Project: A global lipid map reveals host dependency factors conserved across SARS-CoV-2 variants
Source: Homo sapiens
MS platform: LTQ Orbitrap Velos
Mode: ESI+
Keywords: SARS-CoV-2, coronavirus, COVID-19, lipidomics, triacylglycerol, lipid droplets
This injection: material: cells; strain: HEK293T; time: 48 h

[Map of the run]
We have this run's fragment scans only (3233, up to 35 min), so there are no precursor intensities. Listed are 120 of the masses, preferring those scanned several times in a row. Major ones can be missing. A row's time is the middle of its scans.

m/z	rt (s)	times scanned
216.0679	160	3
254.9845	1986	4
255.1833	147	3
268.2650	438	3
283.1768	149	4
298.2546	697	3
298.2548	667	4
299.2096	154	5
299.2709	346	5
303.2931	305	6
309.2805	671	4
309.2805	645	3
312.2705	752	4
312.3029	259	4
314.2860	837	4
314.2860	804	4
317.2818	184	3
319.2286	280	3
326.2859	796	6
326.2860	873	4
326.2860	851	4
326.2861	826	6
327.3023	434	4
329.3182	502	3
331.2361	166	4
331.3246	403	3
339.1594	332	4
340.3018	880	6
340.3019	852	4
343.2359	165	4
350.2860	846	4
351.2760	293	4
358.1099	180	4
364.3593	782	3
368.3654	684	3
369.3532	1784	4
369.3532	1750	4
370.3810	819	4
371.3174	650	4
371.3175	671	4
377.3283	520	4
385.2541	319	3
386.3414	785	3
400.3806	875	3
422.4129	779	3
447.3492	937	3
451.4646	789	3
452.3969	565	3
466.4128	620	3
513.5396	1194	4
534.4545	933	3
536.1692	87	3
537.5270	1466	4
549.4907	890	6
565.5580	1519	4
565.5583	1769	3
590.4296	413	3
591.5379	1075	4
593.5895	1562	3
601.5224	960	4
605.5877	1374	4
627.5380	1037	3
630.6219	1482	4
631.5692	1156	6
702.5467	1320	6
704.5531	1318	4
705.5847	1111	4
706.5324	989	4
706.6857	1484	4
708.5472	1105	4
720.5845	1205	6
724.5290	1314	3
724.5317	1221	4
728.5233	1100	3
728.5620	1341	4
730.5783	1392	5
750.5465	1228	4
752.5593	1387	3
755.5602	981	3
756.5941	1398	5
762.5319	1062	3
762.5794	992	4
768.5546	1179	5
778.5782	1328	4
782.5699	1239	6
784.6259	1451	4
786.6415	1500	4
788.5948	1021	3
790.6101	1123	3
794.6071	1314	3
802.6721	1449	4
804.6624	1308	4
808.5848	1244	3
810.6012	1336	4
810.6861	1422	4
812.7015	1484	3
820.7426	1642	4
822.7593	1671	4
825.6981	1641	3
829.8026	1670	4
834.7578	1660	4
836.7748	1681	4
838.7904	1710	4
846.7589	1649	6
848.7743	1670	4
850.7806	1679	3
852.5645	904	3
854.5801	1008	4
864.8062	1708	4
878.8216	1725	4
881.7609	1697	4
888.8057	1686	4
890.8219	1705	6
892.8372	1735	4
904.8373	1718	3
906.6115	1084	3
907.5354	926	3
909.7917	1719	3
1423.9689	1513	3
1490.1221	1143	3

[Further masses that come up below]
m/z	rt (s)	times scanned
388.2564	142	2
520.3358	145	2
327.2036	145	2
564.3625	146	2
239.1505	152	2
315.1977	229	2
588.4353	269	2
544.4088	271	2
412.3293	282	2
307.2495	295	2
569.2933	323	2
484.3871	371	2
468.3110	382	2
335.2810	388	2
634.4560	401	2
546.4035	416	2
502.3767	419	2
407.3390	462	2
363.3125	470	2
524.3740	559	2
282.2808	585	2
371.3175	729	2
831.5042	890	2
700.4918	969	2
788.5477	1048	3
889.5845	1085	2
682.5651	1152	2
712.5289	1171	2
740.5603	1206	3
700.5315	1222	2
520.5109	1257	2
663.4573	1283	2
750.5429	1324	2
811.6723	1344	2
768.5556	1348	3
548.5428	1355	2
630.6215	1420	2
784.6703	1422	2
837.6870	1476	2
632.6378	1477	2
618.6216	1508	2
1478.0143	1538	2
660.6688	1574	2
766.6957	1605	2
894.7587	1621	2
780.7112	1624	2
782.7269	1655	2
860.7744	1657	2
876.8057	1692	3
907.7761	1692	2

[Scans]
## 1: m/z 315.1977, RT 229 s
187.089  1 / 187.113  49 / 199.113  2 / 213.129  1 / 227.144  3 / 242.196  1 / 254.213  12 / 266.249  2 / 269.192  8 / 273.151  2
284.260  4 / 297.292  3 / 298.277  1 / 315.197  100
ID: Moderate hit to 1,4a-dimethyl-9-oxo-7-propan-2-yl-3,4,10,10a-tetrahydro-2H-phenanthrene-1-carboxylic acid, CC(C)c1ccc2c(c1)C(=O)CC1C(C)(C(=O)O)CCCC21C; C20H26O3 as [M+H]+. The formula is firmer than the structure. Belongs to Lipids and lipid-like molecules / Prenol lipids.
Peak assignments:
  187.113: C13H15O+
  199.113: C14H15O+
  213.129: C15H17O+
  227.144: C16H19O+ (C4H8O2 lost)
  269.192: C19H25O+ (CH2O2 lost)
  273.151: C17H21O3+ (C3H6 lost)
  315.197: precursor

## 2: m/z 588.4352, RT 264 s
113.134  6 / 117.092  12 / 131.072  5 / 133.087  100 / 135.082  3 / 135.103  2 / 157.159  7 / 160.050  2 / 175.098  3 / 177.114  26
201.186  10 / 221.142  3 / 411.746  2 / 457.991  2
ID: Tentatively CCCCCCCCOCCOCCOCCOCCOCCOCCOCCOCCOCCOCCO (C28H58O11, [M+NH4]+).
Structure candidates for C28H58O11 [M+NH4]+, most likely first:
  CCCCCCCCOCCOCCOCCOCCOCCOCCOCCOCCOCCOCCO, p=0.60
  CCCCC(CC)COCCOCCOCCOCCOCCOCCOCCOCCOCCOCCO, p=0.05
  something else, p=0.35
Peak assignments:
  113.134: C8H17+
  117.092: C6H13O2+
  133.087: C6H13O3+
  157.159: C10H21O+
  177.114: C8H17O4+
  201.186: C12H25O2+

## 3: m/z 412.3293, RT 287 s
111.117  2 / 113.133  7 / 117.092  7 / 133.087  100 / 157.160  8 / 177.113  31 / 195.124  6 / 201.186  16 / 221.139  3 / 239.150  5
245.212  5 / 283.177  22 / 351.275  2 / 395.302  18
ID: Tentatively CCCCCCCCOCCOCCOCCOCCOCCOCCO (C20H42O7, [M+NH4]+). Likely class: Organooxygen compounds.
Structure candidates for C20H42O7 [M+NH4]+, most likely first:
  CCCCCCCCOCCOCCOCCOCCOCCOCCO, p=0.54
  something else, p=0.46
Peak assignments:
  113.133: C8H17+
  117.092: C6H13O2+
  133.087: C6H13O3+
  157.160: C10H21O+
  177.113: C8H17O4+
  195.124: C8H19O5+
  201.186: C12H25O2+
  239.150: C10H23O6+
  283.177: C12H27O7+
  395.302: C20H43O7+ (NH3 lost)

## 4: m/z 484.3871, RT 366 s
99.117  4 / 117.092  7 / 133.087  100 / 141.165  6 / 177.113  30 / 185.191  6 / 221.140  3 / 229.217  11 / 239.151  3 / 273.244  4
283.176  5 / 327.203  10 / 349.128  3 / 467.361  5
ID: Tentatively CCCCCCCCCCOCCOCCOCCOCCOCCOCCOCCO or a related isomer (C24H50O8, [M+NH4]+). Likely class: Organooxygen compounds.
Peak assignments:
  99.117: C7H15+
  117.092: C6H13O2+
  133.087: C6H13O3+
  141.165: C10H21+
  177.113: C8H17O4+
  185.191: C12H25O+
  229.217: C14H29O2+
  283.176: C12H27O7+
  327.203: C14H31O8+
  467.361: C24H51O8+ (NH3 lost)

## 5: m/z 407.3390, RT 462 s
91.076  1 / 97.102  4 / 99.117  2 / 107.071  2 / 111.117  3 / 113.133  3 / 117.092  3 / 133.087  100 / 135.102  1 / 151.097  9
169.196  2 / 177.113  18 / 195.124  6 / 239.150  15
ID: [M+H]+ of C22H46O6. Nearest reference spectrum Laureth-5, CCCCCCCCCCCCOCCOCCOCCOCCOCCO; the fit is partial, so an isomer is as likely. The spectrum does not place double bonds or branches. (Organooxygen compounds).
Peak assignments:
  97.102: C7H13+
  99.117: C7H15+
  111.117: C8H15+
  113.133: C8H17+
  117.092: C6H13O2+
  151.097: C6H15O4+
  169.196: C12H25+
  195.124: C8H19O5+
  239.150: C10H23O6+

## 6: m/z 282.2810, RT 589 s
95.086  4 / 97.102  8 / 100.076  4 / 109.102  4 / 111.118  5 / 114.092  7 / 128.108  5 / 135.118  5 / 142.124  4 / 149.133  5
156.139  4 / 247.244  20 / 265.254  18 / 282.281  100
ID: A weak lead: FA 18:1 amide, C18H35NO, [M+H]+.
Peak assignments:
  95.086: C7H11+
  97.102: C7H13+
  100.076: C5H10NO+
  109.102: C8H13+
  111.118: C8H15+
  114.092: C6H12NO+
  128.108: C7H14NO+
  135.118: C10H15+
  142.124: C8H16NO+
  149.133: C11H17+
  156.139: C9H18NO+
  247.244: C18H31+ (H2O + NH3 lost)
  265.254: C18H33O+ (NH3 lost)
  282.281: precursor

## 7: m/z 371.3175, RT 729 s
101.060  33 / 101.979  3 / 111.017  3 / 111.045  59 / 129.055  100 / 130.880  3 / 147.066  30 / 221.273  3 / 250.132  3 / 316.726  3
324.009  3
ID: Likely Di(2-ethylhexyl) adipate, CCCCC(CC)COC(=O)CCCCC(=O)OCC(CC)CCCC (C22H42O4, [M+H]+). Likely class: Fatty Acyls.
Structure candidates for C22H42O4 [M+H]+, most likely first:
  Di(2-ethylhexyl) adipate, CCCCC(CC)COC(=O)CCCCC(=O)OCC(CC)CCCC, p=0.75
  Dioctyl adipate, CCCCCCCCOC(=O)CCCCC(=O)OCCCCCCCC, p=0.07
  something else, p=0.18
Peak assignments:
  101.060: C5H9O2+
  111.045: C6H7O2+
  129.055: C6H9O3+
  147.066: C6H11O4+

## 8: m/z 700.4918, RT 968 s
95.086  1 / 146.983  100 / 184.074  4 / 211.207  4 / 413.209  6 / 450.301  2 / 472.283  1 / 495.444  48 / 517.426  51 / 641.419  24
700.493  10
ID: Level 3: C36H72NO8P | [M+Na]+ | PC 28:0 or isomer. Only the total of carbons and double bonds is known.
Peak assignments:
  95.086: C7H11+
  146.983: C2H5NaO4P+
  211.207: C14H27O+
  413.209: C19H35NaO6P+
  450.301: C22H45NO6P+
  472.283: C22H44NNaO6P+
  495.444: C31H59O4+
  517.426: C31H58NaO4+
  700.493: precursor

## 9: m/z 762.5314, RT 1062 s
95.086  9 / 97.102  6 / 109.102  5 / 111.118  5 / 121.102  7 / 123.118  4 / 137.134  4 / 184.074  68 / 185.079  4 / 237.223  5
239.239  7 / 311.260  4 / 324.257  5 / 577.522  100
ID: phosphatidylserine; PS 34:1; C40H76NO10P; [M+H]+.
Peak assignments:
  95.086: C7H11+
  97.102: C7H13+
  109.102: C8H13+
  111.118: C8H15+
  121.102: C9H13+
  137.134: C10H17+
  237.223: C16H29O+
  239.239: C16H31O+
  311.260: C19H35O3+
  577.522: C37H69O4+

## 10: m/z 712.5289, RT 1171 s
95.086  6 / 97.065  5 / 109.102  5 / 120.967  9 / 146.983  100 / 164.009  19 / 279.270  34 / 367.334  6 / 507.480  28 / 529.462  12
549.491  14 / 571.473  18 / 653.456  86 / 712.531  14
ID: Probably PC O-30:1, C38H76NO7P, as [M+Na]+.
Peak assignments:
  95.086: C7H11+
  97.065: C6H9O+
  109.102: C8H13+
  146.983: C2H5NaO4P+
  164.009: C2H8NNaO4P+
  279.270: C19H35O+
  507.480: C33H63O3+
  529.462: C33H62NaO3+
  549.491: C35H65O4+
  653.456: C35H67NaO7P+ (C3H9N lost)
  712.531: precursor

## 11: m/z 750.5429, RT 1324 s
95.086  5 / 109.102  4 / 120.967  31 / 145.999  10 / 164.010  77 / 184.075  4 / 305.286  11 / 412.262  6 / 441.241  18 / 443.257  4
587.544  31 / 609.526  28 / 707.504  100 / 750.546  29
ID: A weak lead: PE O-36:3, C41H78NO7P, [M+Na]+. This ion alone may not settle the call.
Peak assignments:
  95.086: C7H11+
  145.999: C2H6NNaO3P+
  164.010: C2H8NNaO4P+
  305.286: C21H37O+
  412.262: C20H40NNaO4P+
  587.544: C39H71O3+
  707.504: C39H73NaO7P+ (C2H5N lost)
  750.546: precursor

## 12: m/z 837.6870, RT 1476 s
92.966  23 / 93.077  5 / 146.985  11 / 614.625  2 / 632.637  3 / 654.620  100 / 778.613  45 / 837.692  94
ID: Probably SM 42:1;O2, C47H95N2O6P, as [M+Na]+.
Peak assignments:
  146.985: C4H4O4P+
  654.620: C42H81NNaO2+
  778.613: C44H86NNaO6P+ (C3H9N lost)
  837.692: precursor

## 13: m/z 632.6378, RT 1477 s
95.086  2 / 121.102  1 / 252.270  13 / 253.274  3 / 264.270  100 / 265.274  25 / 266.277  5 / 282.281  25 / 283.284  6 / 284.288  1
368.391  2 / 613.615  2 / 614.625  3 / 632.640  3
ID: [M+H-H2O]+ of Cer 18:1;O2/24:0, C42H83NO3 (rule-based lipid annotation).
Peak assignments:
  252.270: C17H34N+
  264.270: C18H34N+
  282.281: C18H36NO+
  632.640: precursor

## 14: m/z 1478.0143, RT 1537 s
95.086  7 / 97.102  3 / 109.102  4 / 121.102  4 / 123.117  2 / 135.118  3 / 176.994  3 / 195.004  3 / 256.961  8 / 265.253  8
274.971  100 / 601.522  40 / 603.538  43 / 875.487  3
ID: A weak lead: CL 72:5, C81H148O17P2, [M+Na]+.
Peak assignments:
  95.086: C7H11+
  256.961: C3H8NaO8P2+
  274.971: C3H10NaO9P2+

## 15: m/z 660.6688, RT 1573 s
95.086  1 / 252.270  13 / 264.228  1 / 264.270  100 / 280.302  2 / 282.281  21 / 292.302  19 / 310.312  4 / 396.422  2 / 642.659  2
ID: Lipid: Cer 18:1;O2/26:0 (C44H87NO3, [M+H-H2O]+). Double-bond positions are not determined.
Peak assignments:
  252.270: C17H34N+
  264.270: C18H34N+
  282.281: C18H36NO+
  292.302: C20H38N+

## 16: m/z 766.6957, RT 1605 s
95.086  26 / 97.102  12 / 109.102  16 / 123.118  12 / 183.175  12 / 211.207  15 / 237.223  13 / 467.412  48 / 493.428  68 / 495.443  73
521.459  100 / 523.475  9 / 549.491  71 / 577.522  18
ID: [M+NH4]+ of TG 44:1, C47H88O6 (rule-based lipid annotation). Sum composition; the individual chains are not resolved.
Peak assignments:
  95.086: C7H11+
  97.102: C7H13+
  109.102: C8H13+
  123.118: C9H15+
  183.175: C12H23O+
  211.207: C14H27O+
  237.223: C16H29O+
  467.412: C29H55O4+
  493.428: C31H57O4+
  495.443: C31H59O4+
  521.459: C33H61O4+
  523.475: C33H63O4+
  549.491: C35H65O4+
  577.522: C37H69O4+

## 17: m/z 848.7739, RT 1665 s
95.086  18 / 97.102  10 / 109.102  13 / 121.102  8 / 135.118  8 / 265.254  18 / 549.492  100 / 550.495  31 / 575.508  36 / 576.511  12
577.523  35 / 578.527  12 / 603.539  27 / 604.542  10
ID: Lipid: TG 50:2 (C53H98O6, [M+NH4]+). Sum composition; the individual chains are not resolved.
Peak assignments:
  95.086: C7H11+
  97.102: C7H13+
  109.102: C8H13+
  121.102: C9H13+
  135.118: C10H15+
  265.254: C18H33O+
  549.492: C35H65O4+
  575.508: C37H67O4+
  577.523: C37H69O4+
  603.539: C39H71O4+

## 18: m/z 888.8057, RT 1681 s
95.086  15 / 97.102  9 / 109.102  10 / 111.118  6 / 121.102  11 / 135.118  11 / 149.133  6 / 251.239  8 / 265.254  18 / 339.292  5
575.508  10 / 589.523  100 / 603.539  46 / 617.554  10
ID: Lipid: TG 53:3 (C56H102O6, [M+NH4]+).
Peak assignments:
  95.086: C7H11+
  97.102: C7H13+
  109.102: C8H13+
  111.118: C8H15+
  121.102: C9H13+
  135.118: C10H15+
  149.133: C11H17+
  251.239: C17H31O+
  265.254: C18H33O+
  339.292: C21H39O3+
  575.508: C37H67O4+
  589.523: C38H69O4+
  603.539: C39H71O4+
  617.554: C40H73O4+

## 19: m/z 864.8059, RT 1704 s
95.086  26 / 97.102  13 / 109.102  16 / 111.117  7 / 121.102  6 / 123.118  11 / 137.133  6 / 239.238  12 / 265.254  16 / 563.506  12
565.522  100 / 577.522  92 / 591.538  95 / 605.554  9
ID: triacylglycerol; TG 51:1; C54H102O6; [M+NH4]+.
Peak assignments:
  95.086: C7H11+
  97.102: C7H13+
  109.102: C8H13+
  111.117: C8H15+
  121.102: C9H13+
  123.118: C9H15+
  137.133: C10H17+
  239.238: C16H31O+
  265.254: C18H33O+
  563.506: C36H67O4+
  565.522: C36H69O4+
  577.522: C37H69O4+
  591.538: C38H71O4+
  605.554: C39H73O4+

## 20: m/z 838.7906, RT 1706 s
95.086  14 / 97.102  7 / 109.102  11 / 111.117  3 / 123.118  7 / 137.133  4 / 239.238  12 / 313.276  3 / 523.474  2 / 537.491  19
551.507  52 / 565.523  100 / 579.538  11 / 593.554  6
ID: triacylglycerol; TG 49:0; C52H100O6; [M+NH4]+. Only the total of carbons and double bonds is known.
Peak assignments:
  95.086: C7H11+
  97.102: C7H13+
  109.102: C8H13+
  123.118: C9H15+
  239.238: C16H31O+
  537.491: C34H65O4+
  551.507: C35H67O4+
  565.523: C36H69O4+
  579.538: C37H71O4+
  593.554: C38H73O4+

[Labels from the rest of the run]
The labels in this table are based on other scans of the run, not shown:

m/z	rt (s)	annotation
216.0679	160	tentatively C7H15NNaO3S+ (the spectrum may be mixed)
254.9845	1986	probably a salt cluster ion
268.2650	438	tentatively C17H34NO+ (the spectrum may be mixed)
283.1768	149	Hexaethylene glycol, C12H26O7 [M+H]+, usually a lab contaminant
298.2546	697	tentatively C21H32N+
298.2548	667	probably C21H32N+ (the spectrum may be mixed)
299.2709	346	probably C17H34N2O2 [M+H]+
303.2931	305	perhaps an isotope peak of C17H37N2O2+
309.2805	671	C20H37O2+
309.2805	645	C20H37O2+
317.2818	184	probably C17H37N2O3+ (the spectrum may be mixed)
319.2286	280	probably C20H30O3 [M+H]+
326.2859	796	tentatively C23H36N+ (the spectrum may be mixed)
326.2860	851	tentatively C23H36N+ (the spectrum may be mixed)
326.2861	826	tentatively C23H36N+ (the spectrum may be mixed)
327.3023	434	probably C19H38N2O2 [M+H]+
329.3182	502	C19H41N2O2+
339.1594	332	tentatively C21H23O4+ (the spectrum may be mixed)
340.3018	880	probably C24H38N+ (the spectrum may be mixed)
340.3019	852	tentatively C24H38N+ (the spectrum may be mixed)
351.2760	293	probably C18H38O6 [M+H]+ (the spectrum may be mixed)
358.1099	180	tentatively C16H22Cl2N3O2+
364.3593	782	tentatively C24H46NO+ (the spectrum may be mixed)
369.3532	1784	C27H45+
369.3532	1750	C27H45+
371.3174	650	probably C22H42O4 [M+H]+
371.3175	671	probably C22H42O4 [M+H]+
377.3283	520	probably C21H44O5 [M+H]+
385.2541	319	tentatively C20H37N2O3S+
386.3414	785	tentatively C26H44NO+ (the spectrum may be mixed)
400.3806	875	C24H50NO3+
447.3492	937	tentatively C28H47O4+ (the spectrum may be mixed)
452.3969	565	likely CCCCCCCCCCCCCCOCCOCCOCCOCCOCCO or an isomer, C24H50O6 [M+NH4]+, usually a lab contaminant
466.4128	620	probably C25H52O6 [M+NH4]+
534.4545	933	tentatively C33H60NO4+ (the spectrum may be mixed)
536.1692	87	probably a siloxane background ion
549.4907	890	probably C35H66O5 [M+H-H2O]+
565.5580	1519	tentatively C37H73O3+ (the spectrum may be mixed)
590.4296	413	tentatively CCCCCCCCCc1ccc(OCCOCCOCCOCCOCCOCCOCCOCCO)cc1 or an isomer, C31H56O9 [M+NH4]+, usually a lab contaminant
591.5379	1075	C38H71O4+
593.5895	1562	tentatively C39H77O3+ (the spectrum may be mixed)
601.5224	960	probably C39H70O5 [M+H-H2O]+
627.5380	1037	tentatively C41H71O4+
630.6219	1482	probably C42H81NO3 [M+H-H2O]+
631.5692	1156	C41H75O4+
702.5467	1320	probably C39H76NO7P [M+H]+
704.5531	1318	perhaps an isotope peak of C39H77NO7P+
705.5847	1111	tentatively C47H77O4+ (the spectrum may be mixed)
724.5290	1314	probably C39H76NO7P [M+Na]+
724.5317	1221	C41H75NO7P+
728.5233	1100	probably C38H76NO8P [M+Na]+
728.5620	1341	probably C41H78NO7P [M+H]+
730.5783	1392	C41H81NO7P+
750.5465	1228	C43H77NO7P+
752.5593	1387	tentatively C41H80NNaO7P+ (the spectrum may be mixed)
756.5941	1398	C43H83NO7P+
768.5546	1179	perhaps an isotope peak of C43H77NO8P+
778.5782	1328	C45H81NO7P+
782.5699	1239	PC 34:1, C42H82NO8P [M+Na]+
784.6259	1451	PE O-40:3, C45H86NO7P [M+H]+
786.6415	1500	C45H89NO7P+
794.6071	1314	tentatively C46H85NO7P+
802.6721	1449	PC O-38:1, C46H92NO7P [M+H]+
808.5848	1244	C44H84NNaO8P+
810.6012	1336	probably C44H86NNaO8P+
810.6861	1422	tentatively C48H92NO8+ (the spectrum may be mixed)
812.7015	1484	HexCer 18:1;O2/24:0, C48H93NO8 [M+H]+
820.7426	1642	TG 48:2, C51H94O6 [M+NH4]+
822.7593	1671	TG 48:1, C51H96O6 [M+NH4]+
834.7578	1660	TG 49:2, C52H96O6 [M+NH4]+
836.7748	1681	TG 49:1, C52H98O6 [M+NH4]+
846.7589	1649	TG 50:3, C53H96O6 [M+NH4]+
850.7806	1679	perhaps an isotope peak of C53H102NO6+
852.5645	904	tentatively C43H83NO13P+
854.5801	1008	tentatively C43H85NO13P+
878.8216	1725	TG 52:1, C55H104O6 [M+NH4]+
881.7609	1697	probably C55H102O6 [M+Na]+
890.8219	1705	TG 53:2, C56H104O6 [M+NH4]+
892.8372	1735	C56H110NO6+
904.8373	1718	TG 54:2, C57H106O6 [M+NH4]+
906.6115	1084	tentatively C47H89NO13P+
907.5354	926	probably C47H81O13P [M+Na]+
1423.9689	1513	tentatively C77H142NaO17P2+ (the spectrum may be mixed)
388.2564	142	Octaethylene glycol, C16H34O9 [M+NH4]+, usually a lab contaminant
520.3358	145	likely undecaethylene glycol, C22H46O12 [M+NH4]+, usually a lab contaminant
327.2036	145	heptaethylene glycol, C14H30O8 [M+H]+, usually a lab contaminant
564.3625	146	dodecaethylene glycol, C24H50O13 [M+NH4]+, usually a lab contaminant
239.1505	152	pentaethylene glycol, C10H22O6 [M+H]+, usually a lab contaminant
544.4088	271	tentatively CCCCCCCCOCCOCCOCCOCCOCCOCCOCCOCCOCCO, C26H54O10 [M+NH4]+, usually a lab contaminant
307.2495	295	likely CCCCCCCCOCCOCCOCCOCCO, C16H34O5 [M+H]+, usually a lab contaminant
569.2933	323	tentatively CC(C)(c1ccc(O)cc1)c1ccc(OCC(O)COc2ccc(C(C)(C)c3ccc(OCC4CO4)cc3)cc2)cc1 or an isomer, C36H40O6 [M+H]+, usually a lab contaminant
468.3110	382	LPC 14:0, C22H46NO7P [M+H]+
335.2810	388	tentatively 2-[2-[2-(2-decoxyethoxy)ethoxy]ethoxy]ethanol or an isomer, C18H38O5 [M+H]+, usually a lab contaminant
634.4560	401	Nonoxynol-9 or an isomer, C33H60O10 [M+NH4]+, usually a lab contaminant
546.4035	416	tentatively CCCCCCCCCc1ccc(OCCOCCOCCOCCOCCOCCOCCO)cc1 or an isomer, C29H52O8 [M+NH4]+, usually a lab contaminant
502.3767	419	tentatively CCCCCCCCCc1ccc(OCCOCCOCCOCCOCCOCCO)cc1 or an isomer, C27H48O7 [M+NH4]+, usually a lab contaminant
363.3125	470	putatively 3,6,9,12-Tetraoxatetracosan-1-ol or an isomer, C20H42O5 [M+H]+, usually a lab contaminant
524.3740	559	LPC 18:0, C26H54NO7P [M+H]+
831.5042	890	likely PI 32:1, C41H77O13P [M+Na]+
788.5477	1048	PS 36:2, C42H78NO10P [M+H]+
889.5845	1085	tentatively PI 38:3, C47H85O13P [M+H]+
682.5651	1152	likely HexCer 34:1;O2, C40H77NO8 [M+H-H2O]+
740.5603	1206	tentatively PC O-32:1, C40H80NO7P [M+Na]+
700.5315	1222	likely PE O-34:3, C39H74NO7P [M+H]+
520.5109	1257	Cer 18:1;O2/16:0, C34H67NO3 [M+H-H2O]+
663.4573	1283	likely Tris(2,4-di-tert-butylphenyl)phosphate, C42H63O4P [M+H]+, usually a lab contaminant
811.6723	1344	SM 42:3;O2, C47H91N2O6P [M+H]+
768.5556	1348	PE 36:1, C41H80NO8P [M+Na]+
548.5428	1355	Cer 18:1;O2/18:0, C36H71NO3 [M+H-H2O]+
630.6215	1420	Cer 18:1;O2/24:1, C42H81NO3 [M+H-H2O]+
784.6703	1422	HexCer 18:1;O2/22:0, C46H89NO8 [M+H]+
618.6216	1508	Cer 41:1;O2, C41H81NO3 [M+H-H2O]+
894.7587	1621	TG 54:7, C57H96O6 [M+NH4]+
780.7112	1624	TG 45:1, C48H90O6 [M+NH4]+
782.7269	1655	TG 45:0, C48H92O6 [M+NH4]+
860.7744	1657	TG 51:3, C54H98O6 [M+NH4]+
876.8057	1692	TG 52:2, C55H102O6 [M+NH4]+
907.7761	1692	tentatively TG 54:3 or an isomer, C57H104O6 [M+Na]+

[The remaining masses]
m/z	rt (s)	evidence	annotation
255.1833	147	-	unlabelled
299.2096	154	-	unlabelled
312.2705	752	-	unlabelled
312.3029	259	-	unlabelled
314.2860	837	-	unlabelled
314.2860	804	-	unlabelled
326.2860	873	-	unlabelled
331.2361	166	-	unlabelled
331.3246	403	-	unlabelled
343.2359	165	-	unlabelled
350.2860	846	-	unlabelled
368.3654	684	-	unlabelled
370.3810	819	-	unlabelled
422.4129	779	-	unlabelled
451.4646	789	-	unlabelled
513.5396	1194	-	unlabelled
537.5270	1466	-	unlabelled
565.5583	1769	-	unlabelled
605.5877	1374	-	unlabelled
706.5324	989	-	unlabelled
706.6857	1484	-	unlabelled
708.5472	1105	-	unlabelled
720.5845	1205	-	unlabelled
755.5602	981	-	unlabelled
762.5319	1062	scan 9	PS 34:1, C40H76NO10P [M+H]+
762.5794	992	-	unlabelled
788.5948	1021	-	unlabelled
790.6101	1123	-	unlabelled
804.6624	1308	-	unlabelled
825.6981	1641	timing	probably [M+Na]+ of the molecule that gives 820.7426 (TG 48:2)
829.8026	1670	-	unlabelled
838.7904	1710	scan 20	TG 49:0, C52H100O6 [M+NH4]+
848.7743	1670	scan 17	TG 50:2, C53H98O6 [M+NH4]+
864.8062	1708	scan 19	TG 51:1, C54H102O6 [M+NH4]+
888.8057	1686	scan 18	TG 53:3, C56H102O6 [M+NH4]+
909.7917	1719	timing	probably [M+Na]+ of the molecule that gives 904.8373 (TG 54:2)
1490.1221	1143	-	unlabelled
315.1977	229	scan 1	tentatively 1,4a-dimethyl-9-oxo-7-propan-2-yl-3,4,10,10a-tetrahydro-2H-phenanthrene-1-carboxylic acid or an isomer, C20H26O3 [M+H]+
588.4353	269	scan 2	tentatively CCCCCCCCOCCOCCOCCOCCOCCOCCOCCOCCOCCOCCO, C28H58O11 [M+NH4]+, usually a lab contaminant
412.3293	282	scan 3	tentatively CCCCCCCCOCCOCCOCCOCCOCCOCCO, C20H42O7 [M+NH4]+, usually a lab contaminant
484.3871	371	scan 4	tentatively CCCCCCCCCCOCCOCCOCCOCCOCCOCCOCCO or an isomer, C24H50O8 [M+NH4]+, usually a lab contaminant
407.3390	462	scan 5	tentatively Laureth-5 or an isomer, C22H46O6 [M+H]+, usually a lab contaminant
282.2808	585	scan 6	tentatively FA 18:1 amide, C18H35NO [M+H]+, usually a lab contaminant
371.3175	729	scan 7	likely Di(2-ethylhexyl) adipate, C22H42O4 [M+H]+, usually a lab contaminant
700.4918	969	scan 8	tentatively PC 28:0 or an isomer, C36H72NO8P [M+Na]+
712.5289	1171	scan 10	likely PC O-30:1, C38H76NO7P [M+Na]+
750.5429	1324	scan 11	tentatively PE O-36:3, C41H78NO7P [M+Na]+
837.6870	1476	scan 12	likely SM 42:1;O2, C47H95N2O6P [M+Na]+
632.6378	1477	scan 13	Cer 18:1;O2/24:0, C42H83NO3 [M+H-H2O]+
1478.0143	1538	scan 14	tentatively CL 72:5, C81H148O17P2 [M+Na]+
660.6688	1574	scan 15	Cer 18:1;O2/26:0, C44H87NO3 [M+H-H2O]+
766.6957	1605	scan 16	TG 44:1, C47H88O6 [M+NH4]+

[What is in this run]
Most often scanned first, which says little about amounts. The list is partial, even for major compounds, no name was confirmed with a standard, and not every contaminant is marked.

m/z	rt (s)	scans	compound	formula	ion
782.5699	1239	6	PC 34:1	C42H82NO8P	[M+Na]+
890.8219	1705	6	TG 53:2	C56H104O6	[M+NH4]+
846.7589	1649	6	TG 50:3	C53H96O6	[M+NH4]+
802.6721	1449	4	PC O-38:1	C46H92NO7P	[M+H]+
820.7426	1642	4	TG 48:2	C51H94O6	[M+NH4]+
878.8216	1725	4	TG 52:1	C55H104O6	[M+NH4]+
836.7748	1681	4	TG 49:1	C52H98O6	[M+NH4]+
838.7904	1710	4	TG 49:0	C52H100O6	[M+NH4]+
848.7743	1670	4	TG 50:2	C53H98O6	[M+NH4]+
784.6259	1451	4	PE O-40:3	C45H86NO7P	[M+H]+
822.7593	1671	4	TG 48:1	C51H96O6	[M+NH4]+
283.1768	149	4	Hexaethylene glycol, usually a lab contaminant	C12H26O7	[M+H]+
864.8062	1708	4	TG 51:1	C54H102O6	[M+NH4]+
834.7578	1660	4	TG 49:2	C52H96O6	[M+NH4]+
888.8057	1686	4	TG 53:3	C56H102O6	[M+NH4]+
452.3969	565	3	likely CCCCCCCCCCCCCCOCCOCCOCCOCCOCCO or an isomer, usually a lab contaminant	C24H50O6	[M+NH4]+
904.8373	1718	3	TG 54:2	C57H106O6	[M+NH4]+
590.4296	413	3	tentatively CCCCCCCCCc1ccc(OCCOCCOCCOCCOCCOCCOCCOCCO)cc1 or an isomer, usually a lab contaminant	C31H56O9	[M+NH4]+
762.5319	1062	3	PS 34:1	C40H76NO10P	[M+H]+
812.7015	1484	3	HexCer 18:1;O2/24:0	C48H93NO8	[M+H]+
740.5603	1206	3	tentatively PC O-32:1	C40H80NO7P	[M+Na]+
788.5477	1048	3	PS 36:2	C42H78NO10P	[M+H]+
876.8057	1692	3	TG 52:2	C55H102O6	[M+NH4]+
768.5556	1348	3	PE 36:1	C41H80NO8P	[M+Na]+
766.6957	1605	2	TG 44:1	C47H88O6	[M+NH4]+
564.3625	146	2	dodecaethylene glycol, usually a lab contaminant	C24H50O13	[M+NH4]+
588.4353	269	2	tentatively CCCCCCCCOCCOCCOCCOCCOCCOCCOCCOCCOCCOCCO, usually a lab contaminant	C28H58O11	[M+NH4]+
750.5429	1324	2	tentatively PE O-36:3	C41H78NO7P	[M+Na]+
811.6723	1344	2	SM 42:3;O2	C47H91N2O6P	[M+H]+
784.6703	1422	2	HexCer 18:1;O2/22:0	C46H89NO8	[M+H]+
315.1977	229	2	tentatively 1,4a-dimethyl-9-oxo-7-propan-2-yl-3,4,10,10a-tetrahydro-2H-phenanthrene-1-carboxylic acid or an isomer	C20H26O3	[M+H]+
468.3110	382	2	LPC 14:0	C22H46NO7P	[M+H]+
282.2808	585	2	tentatively FA 18:1 amide, usually a lab contaminant	C18H35NO	[M+H]+
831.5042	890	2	likely PI 32:1	C41H77O13P	[M+Na]+
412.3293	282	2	tentatively CCCCCCCCOCCOCCOCCOCCOCCOCCO, usually a lab contaminant	C20H42O7	[M+NH4]+
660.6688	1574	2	Cer 18:1;O2/26:0	C44H87NO3	[M+H-H2O]+
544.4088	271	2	tentatively CCCCCCCCOCCOCCOCCOCCOCCOCCOCCOCCOCCO, usually a lab contaminant	C26H54O10	[M+NH4]+
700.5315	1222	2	likely PE O-34:3	C39H74NO7P	[M+H]+
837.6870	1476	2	likely SM 42:1;O2	C47H95N2O6P	[M+Na]+
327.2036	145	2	heptaethylene glycol, usually a lab contaminant	C14H30O8	[M+H]+
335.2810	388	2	tentatively 2-[2-[2-(2-decoxyethoxy)ethoxy]ethoxy]ethanol or an isomer, usually a lab contaminant	C18H38O5	[M+H]+
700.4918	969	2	tentatively PC 28:0 or an isomer	C36H72NO8P	[M+Na]+
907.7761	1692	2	tentatively TG 54:3 or an isomer	C57H104O6	[M+Na]+
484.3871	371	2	tentatively CCCCCCCCCCOCCOCCOCCOCCOCCOCCOCCO or an isomer, usually a lab contaminant	C24H50O8	[M+NH4]+
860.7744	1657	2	TG 51:3	C54H98O6	[M+NH4]+
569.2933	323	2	tentatively CC(C)(c1ccc(O)cc1)c1ccc(OCC(O)COc2ccc(C(C)(C)c3ccc(OCC4CO4)cc3)cc2)cc1 or an isomer, usually a lab contaminant	C36H40O6	[M+H]+
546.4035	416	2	tentatively CCCCCCCCCc1ccc(OCCOCCOCCOCCOCCOCCOCCO)cc1 or an isomer, usually a lab contaminant	C29H52O8	[M+NH4]+
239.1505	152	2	pentaethylene glycol, usually a lab contaminant	C10H22O6	[M+H]+
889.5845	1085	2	tentatively PI 38:3	C47H85O13P	[M+H]+
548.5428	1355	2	Cer 18:1;O2/18:0	C36H71NO3	[M+H-H2O]+
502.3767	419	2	tentatively CCCCCCCCCc1ccc(OCCOCCOCCOCCOCCOCCO)cc1 or an isomer, usually a lab contaminant	C27H48O7	[M+NH4]+
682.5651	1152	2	likely HexCer 34:1;O2	C40H77NO8	[M+H-H2O]+
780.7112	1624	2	TG 45:1	C48H90O6	[M+NH4]+
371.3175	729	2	likely Di(2-ethylhexyl) adipate, usually a lab contaminant	C22H42O4	[M+H]+
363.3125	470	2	putatively 3,6,9,12-Tetraoxatetracosan-1-ol or an isomer, usually a lab contaminant	C20H42O5	[M+H]+
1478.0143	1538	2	tentatively CL 72:5	C81H148O17P2	[M+Na]+
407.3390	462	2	tentatively Laureth-5 or an isomer, usually a lab contaminant	C22H46O6	[M+H]+
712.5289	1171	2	likely PC O-30:1	C38H76NO7P	[M+Na]+
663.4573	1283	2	likely Tris(2,4-di-tert-butylphenyl)phosphate, usually a lab contaminant	C42H63O4P	[M+H]+
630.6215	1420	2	Cer 18:1;O2/24:1	C42H81NO3	[M+H-H2O]+
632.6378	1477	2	Cer 18:1;O2/24:0	C42H83NO3	[M+H-H2O]+
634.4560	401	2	Nonoxynol-9 or an isomer, usually a lab contaminant	C33H60O10	[M+NH4]+
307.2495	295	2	likely CCCCCCCCOCCOCCOCCOCCO, usually a lab contaminant	C16H34O5	[M+H]+
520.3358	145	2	likely undecaethylene glycol, usually a lab contaminant	C22H46O12	[M+NH4]+
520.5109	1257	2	Cer 18:1;O2/16:0	C34H67NO3	[M+H-H2O]+
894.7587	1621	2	TG 54:7	C57H96O6	[M+NH4]+
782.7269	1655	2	TG 45:0	C48H92O6	[M+NH4]+
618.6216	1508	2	Cer 41:1;O2	C41H81NO3	[M+H-H2O]+
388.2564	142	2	Octaethylene glycol, usually a lab contaminant	C16H34O9	[M+NH4]+
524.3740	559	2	LPC 18:0	C26H54NO7P	[M+H]+